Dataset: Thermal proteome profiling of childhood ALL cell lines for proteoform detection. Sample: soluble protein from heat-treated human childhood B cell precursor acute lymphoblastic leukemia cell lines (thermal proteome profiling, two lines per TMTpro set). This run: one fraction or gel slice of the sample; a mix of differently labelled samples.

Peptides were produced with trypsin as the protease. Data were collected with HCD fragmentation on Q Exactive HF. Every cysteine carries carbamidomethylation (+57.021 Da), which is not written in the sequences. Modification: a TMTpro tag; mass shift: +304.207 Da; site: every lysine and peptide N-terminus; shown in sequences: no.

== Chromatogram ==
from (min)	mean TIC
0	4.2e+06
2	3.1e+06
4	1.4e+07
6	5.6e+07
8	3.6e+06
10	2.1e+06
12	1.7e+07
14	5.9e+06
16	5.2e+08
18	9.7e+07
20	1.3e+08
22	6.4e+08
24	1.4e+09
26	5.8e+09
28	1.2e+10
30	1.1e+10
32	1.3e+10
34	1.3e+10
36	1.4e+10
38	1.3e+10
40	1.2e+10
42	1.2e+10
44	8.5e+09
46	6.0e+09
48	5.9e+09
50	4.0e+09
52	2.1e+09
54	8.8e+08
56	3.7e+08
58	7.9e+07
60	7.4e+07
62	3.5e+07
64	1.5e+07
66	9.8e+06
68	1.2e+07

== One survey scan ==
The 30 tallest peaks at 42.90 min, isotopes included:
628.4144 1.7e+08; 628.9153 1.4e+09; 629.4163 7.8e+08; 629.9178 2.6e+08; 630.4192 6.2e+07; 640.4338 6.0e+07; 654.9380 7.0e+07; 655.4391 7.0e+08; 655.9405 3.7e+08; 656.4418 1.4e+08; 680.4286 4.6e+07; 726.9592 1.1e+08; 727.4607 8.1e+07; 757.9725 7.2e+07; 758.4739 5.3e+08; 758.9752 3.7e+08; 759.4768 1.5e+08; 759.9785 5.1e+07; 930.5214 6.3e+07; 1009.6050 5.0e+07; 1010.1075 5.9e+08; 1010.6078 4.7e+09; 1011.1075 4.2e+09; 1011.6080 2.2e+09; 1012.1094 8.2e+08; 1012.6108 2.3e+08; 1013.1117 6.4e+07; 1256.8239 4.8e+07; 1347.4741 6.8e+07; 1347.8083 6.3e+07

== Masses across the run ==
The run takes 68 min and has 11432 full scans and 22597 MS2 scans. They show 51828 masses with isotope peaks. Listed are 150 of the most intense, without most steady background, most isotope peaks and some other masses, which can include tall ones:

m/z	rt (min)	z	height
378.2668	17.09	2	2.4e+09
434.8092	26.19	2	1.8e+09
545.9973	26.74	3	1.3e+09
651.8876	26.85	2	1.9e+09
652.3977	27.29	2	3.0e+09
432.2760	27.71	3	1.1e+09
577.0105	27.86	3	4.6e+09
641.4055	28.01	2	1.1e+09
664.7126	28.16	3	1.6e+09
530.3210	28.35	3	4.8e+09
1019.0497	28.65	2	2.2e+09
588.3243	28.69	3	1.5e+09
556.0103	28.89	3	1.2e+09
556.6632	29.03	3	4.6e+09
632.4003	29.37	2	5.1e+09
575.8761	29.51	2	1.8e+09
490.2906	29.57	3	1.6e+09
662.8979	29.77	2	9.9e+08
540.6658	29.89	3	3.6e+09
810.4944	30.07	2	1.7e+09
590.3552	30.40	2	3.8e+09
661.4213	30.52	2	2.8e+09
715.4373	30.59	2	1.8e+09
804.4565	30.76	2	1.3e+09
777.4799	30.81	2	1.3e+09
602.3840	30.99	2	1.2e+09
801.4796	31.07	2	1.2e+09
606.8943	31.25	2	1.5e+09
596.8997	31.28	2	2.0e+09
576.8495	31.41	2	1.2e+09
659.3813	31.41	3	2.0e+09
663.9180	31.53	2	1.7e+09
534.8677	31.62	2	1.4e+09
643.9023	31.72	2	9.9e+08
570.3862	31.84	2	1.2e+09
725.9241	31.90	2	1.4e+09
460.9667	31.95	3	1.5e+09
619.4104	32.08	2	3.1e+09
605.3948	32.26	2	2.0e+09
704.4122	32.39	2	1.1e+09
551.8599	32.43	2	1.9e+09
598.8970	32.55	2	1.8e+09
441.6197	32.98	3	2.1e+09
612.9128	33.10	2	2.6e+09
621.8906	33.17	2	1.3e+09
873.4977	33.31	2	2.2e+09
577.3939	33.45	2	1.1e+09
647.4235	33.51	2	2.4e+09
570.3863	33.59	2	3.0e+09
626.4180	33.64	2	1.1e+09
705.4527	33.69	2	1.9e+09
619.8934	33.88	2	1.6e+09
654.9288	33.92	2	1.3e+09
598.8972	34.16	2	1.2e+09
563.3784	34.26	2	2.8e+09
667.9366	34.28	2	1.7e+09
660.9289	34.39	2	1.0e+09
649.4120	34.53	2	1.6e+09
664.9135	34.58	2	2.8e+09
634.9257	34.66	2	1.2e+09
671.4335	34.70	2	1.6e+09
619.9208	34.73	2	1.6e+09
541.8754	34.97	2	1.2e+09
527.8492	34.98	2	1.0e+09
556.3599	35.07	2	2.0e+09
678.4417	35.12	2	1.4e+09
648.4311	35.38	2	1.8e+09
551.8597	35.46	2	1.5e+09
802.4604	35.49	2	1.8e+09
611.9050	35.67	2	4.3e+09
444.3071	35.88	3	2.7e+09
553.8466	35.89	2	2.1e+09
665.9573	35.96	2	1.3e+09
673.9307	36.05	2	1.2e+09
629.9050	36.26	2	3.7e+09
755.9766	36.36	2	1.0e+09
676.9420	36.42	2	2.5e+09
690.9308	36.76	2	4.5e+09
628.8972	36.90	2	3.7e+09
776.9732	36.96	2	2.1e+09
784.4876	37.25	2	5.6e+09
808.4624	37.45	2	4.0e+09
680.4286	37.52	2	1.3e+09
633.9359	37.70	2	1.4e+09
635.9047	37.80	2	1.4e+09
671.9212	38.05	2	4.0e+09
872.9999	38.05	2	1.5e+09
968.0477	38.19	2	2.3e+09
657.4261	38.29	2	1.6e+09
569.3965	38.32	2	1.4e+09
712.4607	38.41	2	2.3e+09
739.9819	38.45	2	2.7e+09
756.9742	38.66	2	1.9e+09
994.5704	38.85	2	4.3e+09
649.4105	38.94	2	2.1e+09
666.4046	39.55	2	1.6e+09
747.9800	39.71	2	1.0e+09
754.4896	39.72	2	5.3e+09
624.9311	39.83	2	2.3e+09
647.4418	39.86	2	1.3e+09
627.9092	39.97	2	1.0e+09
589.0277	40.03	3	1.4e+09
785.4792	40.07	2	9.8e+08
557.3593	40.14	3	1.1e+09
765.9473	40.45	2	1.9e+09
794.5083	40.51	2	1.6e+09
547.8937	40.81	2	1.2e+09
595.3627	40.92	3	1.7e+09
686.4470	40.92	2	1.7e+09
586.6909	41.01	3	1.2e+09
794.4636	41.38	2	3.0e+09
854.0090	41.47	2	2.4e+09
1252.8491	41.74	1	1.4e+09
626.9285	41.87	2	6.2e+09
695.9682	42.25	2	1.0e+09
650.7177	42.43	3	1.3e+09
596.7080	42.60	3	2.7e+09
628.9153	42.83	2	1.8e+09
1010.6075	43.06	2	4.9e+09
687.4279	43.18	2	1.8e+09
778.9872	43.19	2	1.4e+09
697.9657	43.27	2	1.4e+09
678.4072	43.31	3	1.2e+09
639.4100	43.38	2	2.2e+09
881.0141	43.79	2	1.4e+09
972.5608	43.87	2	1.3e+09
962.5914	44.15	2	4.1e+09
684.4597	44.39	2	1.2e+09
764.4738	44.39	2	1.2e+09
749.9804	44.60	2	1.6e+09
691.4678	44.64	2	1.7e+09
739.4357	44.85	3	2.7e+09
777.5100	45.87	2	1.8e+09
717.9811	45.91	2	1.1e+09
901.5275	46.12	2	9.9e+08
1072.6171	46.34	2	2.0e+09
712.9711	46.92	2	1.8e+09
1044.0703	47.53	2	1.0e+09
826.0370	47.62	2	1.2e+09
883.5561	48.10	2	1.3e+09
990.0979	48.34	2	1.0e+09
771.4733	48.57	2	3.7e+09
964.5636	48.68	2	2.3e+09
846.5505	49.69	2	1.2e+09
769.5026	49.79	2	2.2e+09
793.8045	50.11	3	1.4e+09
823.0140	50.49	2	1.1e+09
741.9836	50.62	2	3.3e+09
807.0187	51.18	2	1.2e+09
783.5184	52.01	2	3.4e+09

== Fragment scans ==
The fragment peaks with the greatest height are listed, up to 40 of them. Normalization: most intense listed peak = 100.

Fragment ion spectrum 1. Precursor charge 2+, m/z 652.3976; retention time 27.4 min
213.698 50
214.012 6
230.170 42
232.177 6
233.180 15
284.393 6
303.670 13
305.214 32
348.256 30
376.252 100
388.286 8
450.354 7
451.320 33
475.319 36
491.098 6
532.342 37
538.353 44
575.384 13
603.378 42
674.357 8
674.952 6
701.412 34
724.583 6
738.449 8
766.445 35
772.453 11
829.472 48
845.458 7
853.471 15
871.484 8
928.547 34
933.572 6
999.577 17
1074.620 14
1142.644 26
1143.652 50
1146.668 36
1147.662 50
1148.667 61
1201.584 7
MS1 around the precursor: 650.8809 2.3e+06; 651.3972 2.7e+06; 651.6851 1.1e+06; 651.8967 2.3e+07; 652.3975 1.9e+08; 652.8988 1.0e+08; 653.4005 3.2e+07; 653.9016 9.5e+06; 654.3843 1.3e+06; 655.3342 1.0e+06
Peptide: AVGAYSK - 0.99
Peaks accounted for: 451.320 y1+, 538.353 y2+, 701.412 y3+, 772.453 y4+, 829.472 y5+, 928.547 y6+, 376.252 b1+, 475.319 b2+, 532.342 b3+, 603.378 b4+, 766.445 b5+, 853.471 b6+, 348.256 a1+, 575.384 a4+, 738.449 a5+, 305.214 cleaved tag

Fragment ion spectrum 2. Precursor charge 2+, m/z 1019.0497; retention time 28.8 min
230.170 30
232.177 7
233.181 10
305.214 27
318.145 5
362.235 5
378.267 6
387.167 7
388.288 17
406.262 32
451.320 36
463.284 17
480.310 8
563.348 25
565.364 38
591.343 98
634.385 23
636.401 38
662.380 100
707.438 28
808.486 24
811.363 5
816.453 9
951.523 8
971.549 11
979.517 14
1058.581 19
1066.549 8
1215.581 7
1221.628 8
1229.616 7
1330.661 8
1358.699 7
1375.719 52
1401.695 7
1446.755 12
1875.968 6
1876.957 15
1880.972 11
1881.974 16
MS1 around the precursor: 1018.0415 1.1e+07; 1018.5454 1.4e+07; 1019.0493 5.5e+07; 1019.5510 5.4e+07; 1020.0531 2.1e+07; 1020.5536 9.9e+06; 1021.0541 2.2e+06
Peptide: TGQAPGYSYTAANK - 0.99
Peaks accounted for: 451.320 y1+, 565.364 y2+, 636.401 y3+, 707.438 y4+, 808.486 y5+, 971.549 y6+, 1058.581 y7+, 1375.719 y10+, 1446.755 y11+, 406.262 b1+, 463.284 b2+, 591.343 b3+, 662.380 b4+, 816.453 b6+, 979.517 b7+, 1066.549 b8+, 1229.616 b9+, 1330.661 b10+, 1401.695 b11+, 1358.699 y10-NH3+, 378.267 a1+, 563.348 a3+, 634.385 a4+, 951.523 a7+, 318.145 int PGY, 305.214 cleaved tag

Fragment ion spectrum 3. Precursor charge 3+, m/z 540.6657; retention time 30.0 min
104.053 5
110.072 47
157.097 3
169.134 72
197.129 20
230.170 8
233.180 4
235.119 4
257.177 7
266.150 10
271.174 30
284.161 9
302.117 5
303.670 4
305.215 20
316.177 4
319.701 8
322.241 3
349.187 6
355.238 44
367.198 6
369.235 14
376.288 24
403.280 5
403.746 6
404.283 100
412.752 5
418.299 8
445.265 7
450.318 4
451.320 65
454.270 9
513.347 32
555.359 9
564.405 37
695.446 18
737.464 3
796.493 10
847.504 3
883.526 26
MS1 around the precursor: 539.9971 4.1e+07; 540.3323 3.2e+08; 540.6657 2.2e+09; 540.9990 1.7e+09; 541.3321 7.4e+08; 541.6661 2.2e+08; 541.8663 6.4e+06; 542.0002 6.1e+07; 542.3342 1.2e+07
Peptide: VHPVSTMIK - 0.99
Peaks accounted for: 451.320 y1+, 564.405 y2+, 695.446 y3+, 796.493 y4+, 883.526 y5+, 404.283 b1+, 271.174 b2++, 319.701 b3++, 737.464 b4+, 369.235 b4++, 412.752 b5++, 403.746 b5-H2O++, 454.270 b6-H2O++, 376.288 a1+, 513.347 a2+, 169.134 int PV-CO, 197.129 int PV, 235.119 int HP, 266.150 int PVS-H2O, 284.161 int PVS, 104.053 imm. M, 110.072 imm. H, 305.215 cleaved tag

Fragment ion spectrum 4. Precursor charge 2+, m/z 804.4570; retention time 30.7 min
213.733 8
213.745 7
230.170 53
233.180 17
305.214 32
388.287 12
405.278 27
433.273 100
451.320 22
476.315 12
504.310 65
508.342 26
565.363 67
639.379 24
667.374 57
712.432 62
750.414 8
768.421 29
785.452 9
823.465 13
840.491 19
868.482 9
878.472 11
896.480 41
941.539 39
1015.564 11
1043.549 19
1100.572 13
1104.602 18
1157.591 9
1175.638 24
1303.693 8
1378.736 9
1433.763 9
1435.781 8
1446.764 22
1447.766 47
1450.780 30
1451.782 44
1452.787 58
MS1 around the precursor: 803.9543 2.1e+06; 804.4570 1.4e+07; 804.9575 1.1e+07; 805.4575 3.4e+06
Peptide: QAYTQFGGK - 0.99
Peaks accounted for: 451.320 y1+, 508.342 y2+, 565.363 y3+, 712.432 y4+, 840.491 y5+, 941.539 y6+, 1104.602 y7+, 1175.638 y8+, 433.273 b1+, 504.310 b2+, 667.374 b3+, 768.421 b4+, 896.480 b5+, 1043.549 b6+, 1100.572 b7+, 1157.591 b8+, 823.465 y5-NH3+, 750.414 b4-H2O+, 878.472 b5-H2O+, 405.278 a1+, 476.315 a2+, 639.379 a3+, 868.482 a5+, 305.214 cleaved tag

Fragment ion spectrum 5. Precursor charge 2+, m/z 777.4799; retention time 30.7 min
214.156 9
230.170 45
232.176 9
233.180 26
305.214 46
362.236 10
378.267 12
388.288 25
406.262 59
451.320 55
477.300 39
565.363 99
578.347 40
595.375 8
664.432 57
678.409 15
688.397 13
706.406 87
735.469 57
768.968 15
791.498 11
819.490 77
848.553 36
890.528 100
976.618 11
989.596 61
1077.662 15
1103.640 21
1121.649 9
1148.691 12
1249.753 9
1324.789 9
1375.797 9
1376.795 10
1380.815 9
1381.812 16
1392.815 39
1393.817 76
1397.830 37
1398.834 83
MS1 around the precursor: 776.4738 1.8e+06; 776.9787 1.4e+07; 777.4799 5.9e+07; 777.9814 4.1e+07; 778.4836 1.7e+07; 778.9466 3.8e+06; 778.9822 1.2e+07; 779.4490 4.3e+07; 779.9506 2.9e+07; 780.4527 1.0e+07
Peptide: TATQLAVNK - 0.99
Peaks accounted for: 451.320 y1+, 565.363 y2+, 664.432 y3+, 735.469 y4+, 848.553 y5+, 976.618 y6+, 1077.662 y7+, 1148.691 y8+, 406.262 b1+, 477.300 b2+, 578.347 b3+, 706.406 b4+, 819.490 b5+, 890.528 b6+, 989.596 b7+, 1103.640 b8+, 688.397 b4-H2O+, 378.267 a1+, 678.409 a4+, 791.498 a5+, 768.968 precursor-NH3++, 305.214 cleaved tag

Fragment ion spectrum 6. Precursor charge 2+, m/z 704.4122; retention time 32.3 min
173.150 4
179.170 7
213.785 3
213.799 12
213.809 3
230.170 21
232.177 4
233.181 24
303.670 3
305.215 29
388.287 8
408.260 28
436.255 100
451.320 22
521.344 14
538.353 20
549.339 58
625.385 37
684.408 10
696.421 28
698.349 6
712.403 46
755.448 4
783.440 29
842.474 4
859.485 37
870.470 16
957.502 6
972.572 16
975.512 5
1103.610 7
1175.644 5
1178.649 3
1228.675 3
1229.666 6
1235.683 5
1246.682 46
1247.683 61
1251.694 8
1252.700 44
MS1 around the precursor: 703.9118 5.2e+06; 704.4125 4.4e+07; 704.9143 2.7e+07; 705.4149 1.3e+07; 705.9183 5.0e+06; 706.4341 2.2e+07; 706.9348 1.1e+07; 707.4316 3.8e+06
Peptide: MIYASSK - 0.99
Peaks accounted for: 451.320 y1+, 538.353 y2+, 625.385 y3+, 696.421 y4+, 859.485 y5+, 972.572 y6+, 436.255 b1+, 549.339 b2+, 712.403 b3+, 783.440 b4+, 870.470 b5+, 957.502 b6+, 408.260 a1+, 521.344 a2+, 684.408 a3+, 755.448 a4+, 842.474 a5+, 305.215 cleaved tag

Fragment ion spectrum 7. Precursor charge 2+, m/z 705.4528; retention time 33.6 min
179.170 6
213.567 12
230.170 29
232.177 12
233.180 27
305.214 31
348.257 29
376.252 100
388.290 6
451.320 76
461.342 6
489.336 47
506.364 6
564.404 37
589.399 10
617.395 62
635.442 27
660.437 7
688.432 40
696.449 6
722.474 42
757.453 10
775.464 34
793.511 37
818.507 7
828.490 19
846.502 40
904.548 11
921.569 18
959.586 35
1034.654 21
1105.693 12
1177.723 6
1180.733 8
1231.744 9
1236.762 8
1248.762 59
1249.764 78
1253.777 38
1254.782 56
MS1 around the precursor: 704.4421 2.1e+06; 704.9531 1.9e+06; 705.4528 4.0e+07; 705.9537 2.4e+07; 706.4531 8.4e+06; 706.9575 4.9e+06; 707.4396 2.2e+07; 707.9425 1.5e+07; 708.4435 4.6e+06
Peptide: ALQASALK - 0.99
Peaks accounted for: 451.320 y1+, 564.404 y2+, 635.442 y3+, 722.474 y4+, 793.511 y5+, 921.569 y6+, 1034.654 y7+, 376.252 b1+, 489.336 b2+, 617.395 b3+, 688.432 b4+, 775.464 b5+, 846.502 b6+, 959.586 b7+, 904.548 y6-NH3+, 757.453 b5-H2O+, 828.490 b6-H2O+, 348.257 a1+, 461.342 a2+, 589.399 a3+, 660.437 a4+, 818.507 a6+, 696.449 precursor-H2O++, 305.214 cleaved tag

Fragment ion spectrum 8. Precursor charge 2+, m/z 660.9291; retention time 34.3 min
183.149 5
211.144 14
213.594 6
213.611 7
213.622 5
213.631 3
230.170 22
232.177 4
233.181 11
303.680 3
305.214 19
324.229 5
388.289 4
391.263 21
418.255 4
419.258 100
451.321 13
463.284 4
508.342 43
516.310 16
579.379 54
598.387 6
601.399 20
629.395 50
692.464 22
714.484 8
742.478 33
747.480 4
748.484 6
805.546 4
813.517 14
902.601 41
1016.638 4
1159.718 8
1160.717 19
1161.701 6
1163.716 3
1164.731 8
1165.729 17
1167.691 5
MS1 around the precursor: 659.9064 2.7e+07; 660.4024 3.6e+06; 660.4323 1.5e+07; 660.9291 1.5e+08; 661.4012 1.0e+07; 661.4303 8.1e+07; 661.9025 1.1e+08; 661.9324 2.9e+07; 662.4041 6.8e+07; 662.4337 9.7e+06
Peptide: NPLIAGK - 0.99
Peaks accounted for: 451.321 y1+, 508.342 y2+, 579.379 y3+, 692.464 y4+, 805.546 y5+, 902.601 y6+, 419.258 b1+, 516.310 b2+, 629.395 b3+, 742.478 b4+, 813.517 b5+, 391.263 a1+, 601.399 a3+, 714.484 a4+, 183.149 int PL-CO, 211.144 int PL, 324.229 int PLI, 305.214 cleaved tag

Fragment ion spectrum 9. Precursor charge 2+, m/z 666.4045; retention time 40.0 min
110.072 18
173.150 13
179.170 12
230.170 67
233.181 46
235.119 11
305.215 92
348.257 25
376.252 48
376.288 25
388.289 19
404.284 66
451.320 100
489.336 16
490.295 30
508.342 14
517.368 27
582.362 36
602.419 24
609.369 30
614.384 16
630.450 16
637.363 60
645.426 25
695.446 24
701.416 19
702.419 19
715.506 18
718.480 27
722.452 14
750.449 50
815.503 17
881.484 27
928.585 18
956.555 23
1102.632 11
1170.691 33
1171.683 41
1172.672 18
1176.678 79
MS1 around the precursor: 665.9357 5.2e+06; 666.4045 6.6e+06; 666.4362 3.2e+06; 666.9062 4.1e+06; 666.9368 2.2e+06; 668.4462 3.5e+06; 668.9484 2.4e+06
Peptide: AGGFLMK - 0.95
Peaks accounted for: 451.320 y1+, 582.362 y2+, 695.446 y3+, 956.555 y6+, 376.252 b1+, 490.295 b3+, 637.363 b4+, 750.449 b5+, 881.484 b6+, 348.257 a1+, 609.369 a4+, 722.452 a5+, 305.215 cleaved tag

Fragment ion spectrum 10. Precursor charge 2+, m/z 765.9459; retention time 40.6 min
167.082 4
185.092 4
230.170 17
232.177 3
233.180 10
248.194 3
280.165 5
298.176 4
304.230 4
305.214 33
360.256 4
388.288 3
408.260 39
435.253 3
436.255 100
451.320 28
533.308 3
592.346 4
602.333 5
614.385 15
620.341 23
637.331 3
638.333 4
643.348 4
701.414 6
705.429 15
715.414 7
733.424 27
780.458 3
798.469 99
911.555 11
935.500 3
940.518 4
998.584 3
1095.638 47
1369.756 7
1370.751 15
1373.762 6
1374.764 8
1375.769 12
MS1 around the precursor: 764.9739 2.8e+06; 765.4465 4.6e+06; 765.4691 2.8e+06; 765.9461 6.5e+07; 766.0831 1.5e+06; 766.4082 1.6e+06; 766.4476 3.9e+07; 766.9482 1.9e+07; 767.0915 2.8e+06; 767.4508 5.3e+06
Peptide: MPSLPSYK - 0.99
Peaks accounted for: 451.320 y1+, 614.385 y2+, 701.414 y3+, 798.469 y4+, 911.555 y5+, 998.584 y6+, 1095.638 y7+, 436.255 b1+, 533.308 b2+, 620.341 b3+, 733.424 b4+, 780.458 y4-H2O+, 602.333 b3-H2O+, 715.414 b4-H2O+, 408.260 a1+, 592.346 a3+, 705.429 a4+, 167.082 int PS-H2O, 185.092 int PS, 280.165 int PSL-H2O, 298.176 int PSL, 305.214 cleaved tag

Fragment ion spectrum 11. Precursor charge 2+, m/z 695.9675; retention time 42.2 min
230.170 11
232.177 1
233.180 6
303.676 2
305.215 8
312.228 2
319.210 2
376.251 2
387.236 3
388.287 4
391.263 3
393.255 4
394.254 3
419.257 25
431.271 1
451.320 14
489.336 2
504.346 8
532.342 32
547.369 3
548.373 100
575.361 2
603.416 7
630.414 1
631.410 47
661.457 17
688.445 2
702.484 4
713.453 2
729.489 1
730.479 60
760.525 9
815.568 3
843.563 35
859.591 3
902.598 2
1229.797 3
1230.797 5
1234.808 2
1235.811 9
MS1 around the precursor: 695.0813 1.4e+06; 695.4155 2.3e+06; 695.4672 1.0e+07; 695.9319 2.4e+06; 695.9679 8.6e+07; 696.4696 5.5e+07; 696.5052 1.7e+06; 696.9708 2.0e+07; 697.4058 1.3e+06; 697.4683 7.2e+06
Peptide: NLVVIPK - 0.99
Peaks accounted for: 451.320 y1+, 548.373 y2+, 661.457 y3+, 760.525 y4+, 859.591 y5+, 419.257 b1+, 532.342 b2+, 631.410 b3+, 730.479 b4+, 843.563 b5+, 713.453 b4-NH3+, 391.263 a1+, 504.346 a2+, 603.416 a3+, 702.484 a4+, 815.568 a5+, 312.228 int LVV, 305.215 cleaved tag

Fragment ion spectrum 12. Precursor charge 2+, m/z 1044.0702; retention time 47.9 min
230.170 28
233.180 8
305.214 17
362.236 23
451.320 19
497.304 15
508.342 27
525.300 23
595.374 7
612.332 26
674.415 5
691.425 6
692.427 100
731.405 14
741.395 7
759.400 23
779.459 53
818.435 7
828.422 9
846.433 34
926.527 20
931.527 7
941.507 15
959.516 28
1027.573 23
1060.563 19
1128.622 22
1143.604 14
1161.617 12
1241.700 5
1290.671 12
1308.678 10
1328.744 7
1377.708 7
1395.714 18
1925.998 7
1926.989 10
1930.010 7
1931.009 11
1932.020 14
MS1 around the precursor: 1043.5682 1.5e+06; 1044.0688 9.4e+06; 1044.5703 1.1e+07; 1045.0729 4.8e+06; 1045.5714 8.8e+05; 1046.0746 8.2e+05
Peptide: GYSFSLTTFSPSGK - 0.99
Peaks accounted for: 451.320 y1+, 508.342 y2+, 595.374 y3+, 692.427 y4+, 779.459 y5+, 926.527 y6+, 1027.573 y7+, 1128.622 y8+, 1241.700 y9+, 1328.744 y10+, 362.236 b1+, 525.300 b2+, 612.332 b3+, 759.400 b4+, 846.433 b5+, 959.516 b6+, 1060.563 b7+, 1161.617 b8+, 1308.678 b9+, 1395.714 b10+, 674.415 y4-H2O+, 741.395 b4-H2O+, 828.422 b5-H2O+, 941.507 b6-H2O+, 1143.604 b8-H2O+, 1290.671 b9-H2O+, 1377.708 b10-H2O+, 497.304 a2+, 731.405 a4+, 818.435 a5+, 931.527 a6+, 305.214 cleaved tag

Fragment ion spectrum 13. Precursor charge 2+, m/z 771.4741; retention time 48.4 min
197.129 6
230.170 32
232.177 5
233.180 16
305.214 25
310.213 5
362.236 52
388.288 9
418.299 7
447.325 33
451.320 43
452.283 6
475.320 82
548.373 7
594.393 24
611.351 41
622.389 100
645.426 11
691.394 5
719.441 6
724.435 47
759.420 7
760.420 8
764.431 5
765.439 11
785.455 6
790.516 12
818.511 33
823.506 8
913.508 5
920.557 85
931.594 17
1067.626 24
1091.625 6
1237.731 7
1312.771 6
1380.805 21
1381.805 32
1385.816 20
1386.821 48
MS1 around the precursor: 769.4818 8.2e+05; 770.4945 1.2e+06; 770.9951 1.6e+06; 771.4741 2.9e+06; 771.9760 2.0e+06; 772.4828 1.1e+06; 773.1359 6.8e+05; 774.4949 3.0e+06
Peptide: GIFPVLCK - 0.99
Peaks accounted for: 451.320 y1+, 611.351 y2+, 724.435 y3+, 823.506 y4+, 920.557 y5+, 1067.626 y6+, 362.236 b1+, 475.320 b2+, 622.389 b3+, 719.441 b4+, 818.511 b5+, 931.594 b6+, 1091.625 b7+, 447.325 a2+, 594.393 a3+, 790.516 a5+, 197.129 int PV, 310.213 int PVL, 305.214 cleaved tag

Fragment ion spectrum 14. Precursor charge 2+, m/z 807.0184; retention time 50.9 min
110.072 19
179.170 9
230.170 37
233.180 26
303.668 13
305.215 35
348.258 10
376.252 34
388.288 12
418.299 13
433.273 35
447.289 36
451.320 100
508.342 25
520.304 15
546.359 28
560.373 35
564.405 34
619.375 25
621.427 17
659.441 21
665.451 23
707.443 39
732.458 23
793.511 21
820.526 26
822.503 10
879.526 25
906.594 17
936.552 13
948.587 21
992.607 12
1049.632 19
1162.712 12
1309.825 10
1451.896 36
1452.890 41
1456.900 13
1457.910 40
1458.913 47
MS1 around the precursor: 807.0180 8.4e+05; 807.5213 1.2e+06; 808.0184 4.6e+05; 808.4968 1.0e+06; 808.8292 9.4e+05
Peptide: AALFLQTLK - 0.99
Peaks accounted for: 451.320 y1+, 564.405 y2+, 665.451 y3+, 793.511 y4+, 906.594 y5+, 376.252 b1+, 447.289 b2+, 560.373 b3+, 707.443 b4+, 820.526 b5+, 948.587 b6+, 1049.632 b7+, 1162.712 b8+, 348.258 a1+, 305.215 cleaved tag

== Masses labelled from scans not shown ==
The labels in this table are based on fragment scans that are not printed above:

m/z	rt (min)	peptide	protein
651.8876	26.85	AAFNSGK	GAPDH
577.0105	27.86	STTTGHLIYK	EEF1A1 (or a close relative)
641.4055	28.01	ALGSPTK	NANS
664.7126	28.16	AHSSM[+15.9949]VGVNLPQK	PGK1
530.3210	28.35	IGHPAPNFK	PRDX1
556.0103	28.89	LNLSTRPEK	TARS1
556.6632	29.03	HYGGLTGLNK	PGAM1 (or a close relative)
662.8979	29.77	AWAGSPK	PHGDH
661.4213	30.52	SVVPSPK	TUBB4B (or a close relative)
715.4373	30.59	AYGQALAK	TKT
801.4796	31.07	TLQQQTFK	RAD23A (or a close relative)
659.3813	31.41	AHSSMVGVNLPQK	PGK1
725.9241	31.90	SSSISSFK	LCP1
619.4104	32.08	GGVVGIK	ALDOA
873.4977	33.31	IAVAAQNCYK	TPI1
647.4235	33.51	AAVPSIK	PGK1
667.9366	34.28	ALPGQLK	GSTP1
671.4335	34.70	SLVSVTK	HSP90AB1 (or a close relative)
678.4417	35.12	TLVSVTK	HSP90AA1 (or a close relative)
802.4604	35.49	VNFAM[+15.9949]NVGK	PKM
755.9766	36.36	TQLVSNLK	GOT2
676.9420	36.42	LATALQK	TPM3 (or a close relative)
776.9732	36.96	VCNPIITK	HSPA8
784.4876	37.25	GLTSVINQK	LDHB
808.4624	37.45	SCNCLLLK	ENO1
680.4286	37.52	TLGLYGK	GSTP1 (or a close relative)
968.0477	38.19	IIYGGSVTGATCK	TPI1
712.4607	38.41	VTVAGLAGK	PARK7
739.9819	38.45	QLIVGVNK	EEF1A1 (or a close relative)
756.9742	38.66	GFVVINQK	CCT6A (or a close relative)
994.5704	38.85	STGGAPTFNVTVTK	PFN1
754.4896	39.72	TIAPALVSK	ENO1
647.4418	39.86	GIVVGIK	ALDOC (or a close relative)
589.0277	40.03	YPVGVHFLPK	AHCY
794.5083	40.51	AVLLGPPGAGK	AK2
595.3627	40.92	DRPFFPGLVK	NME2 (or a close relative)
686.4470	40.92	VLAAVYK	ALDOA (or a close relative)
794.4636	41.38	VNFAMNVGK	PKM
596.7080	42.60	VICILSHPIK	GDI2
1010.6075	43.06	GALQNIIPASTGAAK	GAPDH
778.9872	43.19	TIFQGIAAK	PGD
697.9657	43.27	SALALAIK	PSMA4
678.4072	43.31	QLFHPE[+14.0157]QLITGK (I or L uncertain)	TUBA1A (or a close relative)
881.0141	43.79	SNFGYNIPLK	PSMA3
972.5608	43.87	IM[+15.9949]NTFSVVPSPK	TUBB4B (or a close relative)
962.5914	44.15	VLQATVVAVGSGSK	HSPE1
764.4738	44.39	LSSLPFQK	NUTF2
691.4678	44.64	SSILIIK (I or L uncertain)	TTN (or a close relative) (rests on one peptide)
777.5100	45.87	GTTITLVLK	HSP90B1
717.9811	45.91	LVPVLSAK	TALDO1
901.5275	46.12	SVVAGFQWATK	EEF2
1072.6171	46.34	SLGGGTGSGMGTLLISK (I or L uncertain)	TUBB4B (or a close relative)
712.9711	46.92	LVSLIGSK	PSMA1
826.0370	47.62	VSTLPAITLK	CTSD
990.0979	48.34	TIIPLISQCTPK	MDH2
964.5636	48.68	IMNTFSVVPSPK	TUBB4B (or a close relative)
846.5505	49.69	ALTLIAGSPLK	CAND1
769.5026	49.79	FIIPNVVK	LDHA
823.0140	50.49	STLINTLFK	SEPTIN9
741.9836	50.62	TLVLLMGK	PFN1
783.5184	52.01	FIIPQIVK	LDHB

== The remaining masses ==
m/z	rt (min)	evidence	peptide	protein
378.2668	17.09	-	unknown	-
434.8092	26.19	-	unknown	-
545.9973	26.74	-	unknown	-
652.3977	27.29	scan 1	AVGAYSK	Protease 1 (P15636) of Achromobacter lyticus, a contaminant
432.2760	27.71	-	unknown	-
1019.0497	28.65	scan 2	TGQAPGYSYTAANK	CYCS
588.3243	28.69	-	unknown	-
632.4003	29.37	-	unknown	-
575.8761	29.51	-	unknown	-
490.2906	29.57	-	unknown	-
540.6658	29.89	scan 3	VHPVSTMIK	LDHA
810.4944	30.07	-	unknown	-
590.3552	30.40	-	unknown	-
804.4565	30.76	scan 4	QAYTQFGGK	PSMA4
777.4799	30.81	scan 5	TATQLAVNK	CCT7
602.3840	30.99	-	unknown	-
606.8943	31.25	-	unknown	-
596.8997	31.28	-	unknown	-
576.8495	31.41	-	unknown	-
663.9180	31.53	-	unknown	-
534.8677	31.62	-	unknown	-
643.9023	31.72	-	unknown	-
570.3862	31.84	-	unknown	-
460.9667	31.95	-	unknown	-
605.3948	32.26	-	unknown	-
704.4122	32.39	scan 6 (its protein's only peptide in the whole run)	MIYASSK	CFL1 (or a close relative) (rests on one peptide)
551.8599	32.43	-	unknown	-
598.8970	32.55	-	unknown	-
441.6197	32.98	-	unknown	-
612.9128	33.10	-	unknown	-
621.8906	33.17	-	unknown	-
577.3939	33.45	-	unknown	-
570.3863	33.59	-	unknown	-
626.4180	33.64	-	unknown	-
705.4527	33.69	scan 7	ALQASALK	ALDOA
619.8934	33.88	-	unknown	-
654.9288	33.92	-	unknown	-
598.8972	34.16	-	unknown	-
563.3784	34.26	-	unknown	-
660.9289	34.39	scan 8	NPLIAGK	SNRPD2
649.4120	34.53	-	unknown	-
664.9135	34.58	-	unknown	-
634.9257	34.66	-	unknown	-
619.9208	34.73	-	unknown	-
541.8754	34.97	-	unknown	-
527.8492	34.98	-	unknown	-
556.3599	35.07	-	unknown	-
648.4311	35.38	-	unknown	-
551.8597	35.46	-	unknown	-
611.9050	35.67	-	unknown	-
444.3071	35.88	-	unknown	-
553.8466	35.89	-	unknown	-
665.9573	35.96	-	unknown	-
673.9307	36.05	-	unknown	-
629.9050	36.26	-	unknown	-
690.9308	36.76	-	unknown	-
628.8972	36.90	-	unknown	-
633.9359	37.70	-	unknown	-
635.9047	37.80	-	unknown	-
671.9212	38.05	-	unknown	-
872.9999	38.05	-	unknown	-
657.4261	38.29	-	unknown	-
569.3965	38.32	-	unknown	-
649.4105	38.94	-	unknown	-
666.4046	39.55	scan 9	AGGFLMK	PGK1
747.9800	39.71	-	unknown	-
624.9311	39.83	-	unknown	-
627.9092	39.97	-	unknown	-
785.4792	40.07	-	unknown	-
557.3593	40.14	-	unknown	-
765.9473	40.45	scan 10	MPSLPSYK	TKT
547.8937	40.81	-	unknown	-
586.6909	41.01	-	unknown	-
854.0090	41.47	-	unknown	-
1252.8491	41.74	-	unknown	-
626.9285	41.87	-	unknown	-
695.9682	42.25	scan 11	NLVVIPK	AKR1B1
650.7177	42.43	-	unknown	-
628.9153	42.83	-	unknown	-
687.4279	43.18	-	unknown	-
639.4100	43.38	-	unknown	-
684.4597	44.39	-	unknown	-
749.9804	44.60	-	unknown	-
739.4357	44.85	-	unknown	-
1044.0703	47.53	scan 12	GYSFSLTTFSPSGK	PSMA2
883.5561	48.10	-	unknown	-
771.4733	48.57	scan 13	GIFPVLCK	PKM
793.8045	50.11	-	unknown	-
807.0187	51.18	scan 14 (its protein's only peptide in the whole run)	AALFLQTLK	SFSWAP (rests on one peptide)

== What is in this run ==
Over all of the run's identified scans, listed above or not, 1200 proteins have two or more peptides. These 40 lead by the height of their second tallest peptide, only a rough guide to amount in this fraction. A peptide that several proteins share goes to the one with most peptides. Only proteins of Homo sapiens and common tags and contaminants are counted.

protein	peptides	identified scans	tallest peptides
Alpha-enolase (ENO1, P06733)	14	37	5.3e+09 4.0e+09 6.6e+08
Elongation factor 1-alpha 1 (EEF1A1, P68104) (or a close relative)	12	21	4.6e+09 3.8e+09 2.7e+09
L-lactate dehydrogenase B chain (LDHB, P07195)	14	44	5.6e+09 3.4e+09 7.3e+08
Profilin-1 (PFN1, P07737)	12	27	4.3e+09 3.3e+09 1.8e+08
Pyruvate kinase PKM (PKM, P14618)	12	26	3.7e+09 3.0e+09 4.7e+08
Tubulin beta-4B chain (TUBB4B, P68371) (or a close relative)	24	49	2.8e+09 2.3e+09 2.0e+09
L-lactate dehydrogenase A chain (LDHA, P00338)	17	34	3.6e+09 2.2e+09 6.1e+08
Triosephosphate isomerase (TPI1, P60174)	13	15	2.3e+09 2.2e+09 4.9e+08
Phosphoglycerate kinase 1 (PGK1, P00558)	12	24	2.4e+09 2.0e+09 1.6e+09
Glyceraldehyde-3-phosphate dehydrogenase (GAPDH, P04406)	23	61	4.9e+09 1.9e+09 8.7e+08
Fructose-bisphosphate aldolase A (ALDOA, P04075)	11	23	3.1e+09 1.9e+09 1.7e+09
Transketolase (TKT, P29401)	14	19	1.9e+09 1.8e+09 3.3e+08
Parkinson disease protein 7 (PARK7, Q99497)	5	10	2.3e+09 1.4e+09 1.2e+08
Glutathione S-transferase P (GSTP1, P09211)	7	9	1.7e+09 1.3e+09 6.1e+07
Proteasome subunit alpha type-4 (PSMA4, P25789)	7	8	1.4e+09 1.3e+09 3.8e+07
Elongation factor 2 (EEF2, P13639)	17	34	2.4e+09 9.9e+08 9.7e+08
Proteasome subunit alpha type-1 (PSMA1, P25786)	6	8	1.8e+09 9.1e+08 1.7e+08
Actin, cytoplasmic 2 (ACTG1, P63261) (or a close relative)	14	50	3.4e+09 8.2e+08 7.4e+08
Proteasome subunit beta type-10 (PSMB10, P40306)	3	4	7.5e+08 6.9e+08 1.1e+07
3-ketoacyl-CoA thiolase, mitochondrial (ACAA2, P42765)	6	8	8.6e+08 6.8e+08 1.6e+08
D-3-phosphoglycerate dehydrogenase (PHGDH, O43175)	12	22	9.9e+08 6.4e+08 3.2e+08
Plastin-2 (LCP1, P13796)	7	12	1.4e+09 6.4e+08 5.5e+07
Aspartate aminotransferase, cytoplasmic (GOT1, P17174)	6	8	7.0e+08 6.2e+08 1.1e+08
Fatty acid synthase (FASN, P49327)	13	13	7.0e+08 6.0e+08 7.2e+07
Dihydrolipoyl dehydrogenase, mitochondrial (DLD, P09622)	7	8	7.0e+08 6.0e+08 2.1e+07
Protein disulfide-isomerase (P4HB, P07237)	7	11	8.4e+08 5.9e+08 2.4e+07
Proliferating cell nuclear antigen (PCNA, P12004)	7	12	5.9e+08 5.5e+08 1.7e+08
Ubiquitin-like modifier-activating enzyme 1 (UBA1, P22314)	5	5	8.3e+08 5.4e+08 1.8e+07
Septin-9 (SEPTIN9, Q9UHD8)	10	15	1.1e+09 5.0e+08 4.7e+08
Adenosylhomocysteinase (AHCY, P23526)	3	4	1.4e+09 5.0e+08 1.4e+06
Transitional endoplasmic reticulum ATPase (VCP, P55072)	8	14	1.8e+09 4.9e+08 3.0e+08
Aspartate--tRNA ligase, cytoplasmic (DARS1, P14868)	7	8	9.5e+08 4.9e+08 1.8e+08
Signal recognition particle 14 kDa protein (SRP14, P37108)	4	4	6.1e+08 4.9e+08 2.7e+07
T-complex protein 1 subunit delta (CCT4, P50991)	13	20	4.8e+08 4.6e+08 4.2e+08
Obg-like ATPase 1 (OLA1, Q9NTK5)	5	9	5.7e+08 4.2e+08 2.1e+08
26S proteasome non-ATPase regulatory subunit 7 (PSMD7, P51665)	4	6	6.2e+08 4.2e+08 2.0e+08
Cullin-associated NEDD8-dissociated protein 1 (CAND1, Q86VP6)	14	17	1.2e+09 4.1e+08 3.5e+08
Endoplasmin (HSP90B1, P14625)	8	10	1.8e+09 4.1e+08 5.2e+07
SUMO-activating enzyme subunit 1 (SAE1, Q9UBE0)	3	3	4.7e+08 3.8e+08 2.3e+08
Talin-1 (TLN1, Q9Y490)	16	20	1.0e+09 3.7e+08 1.6e+08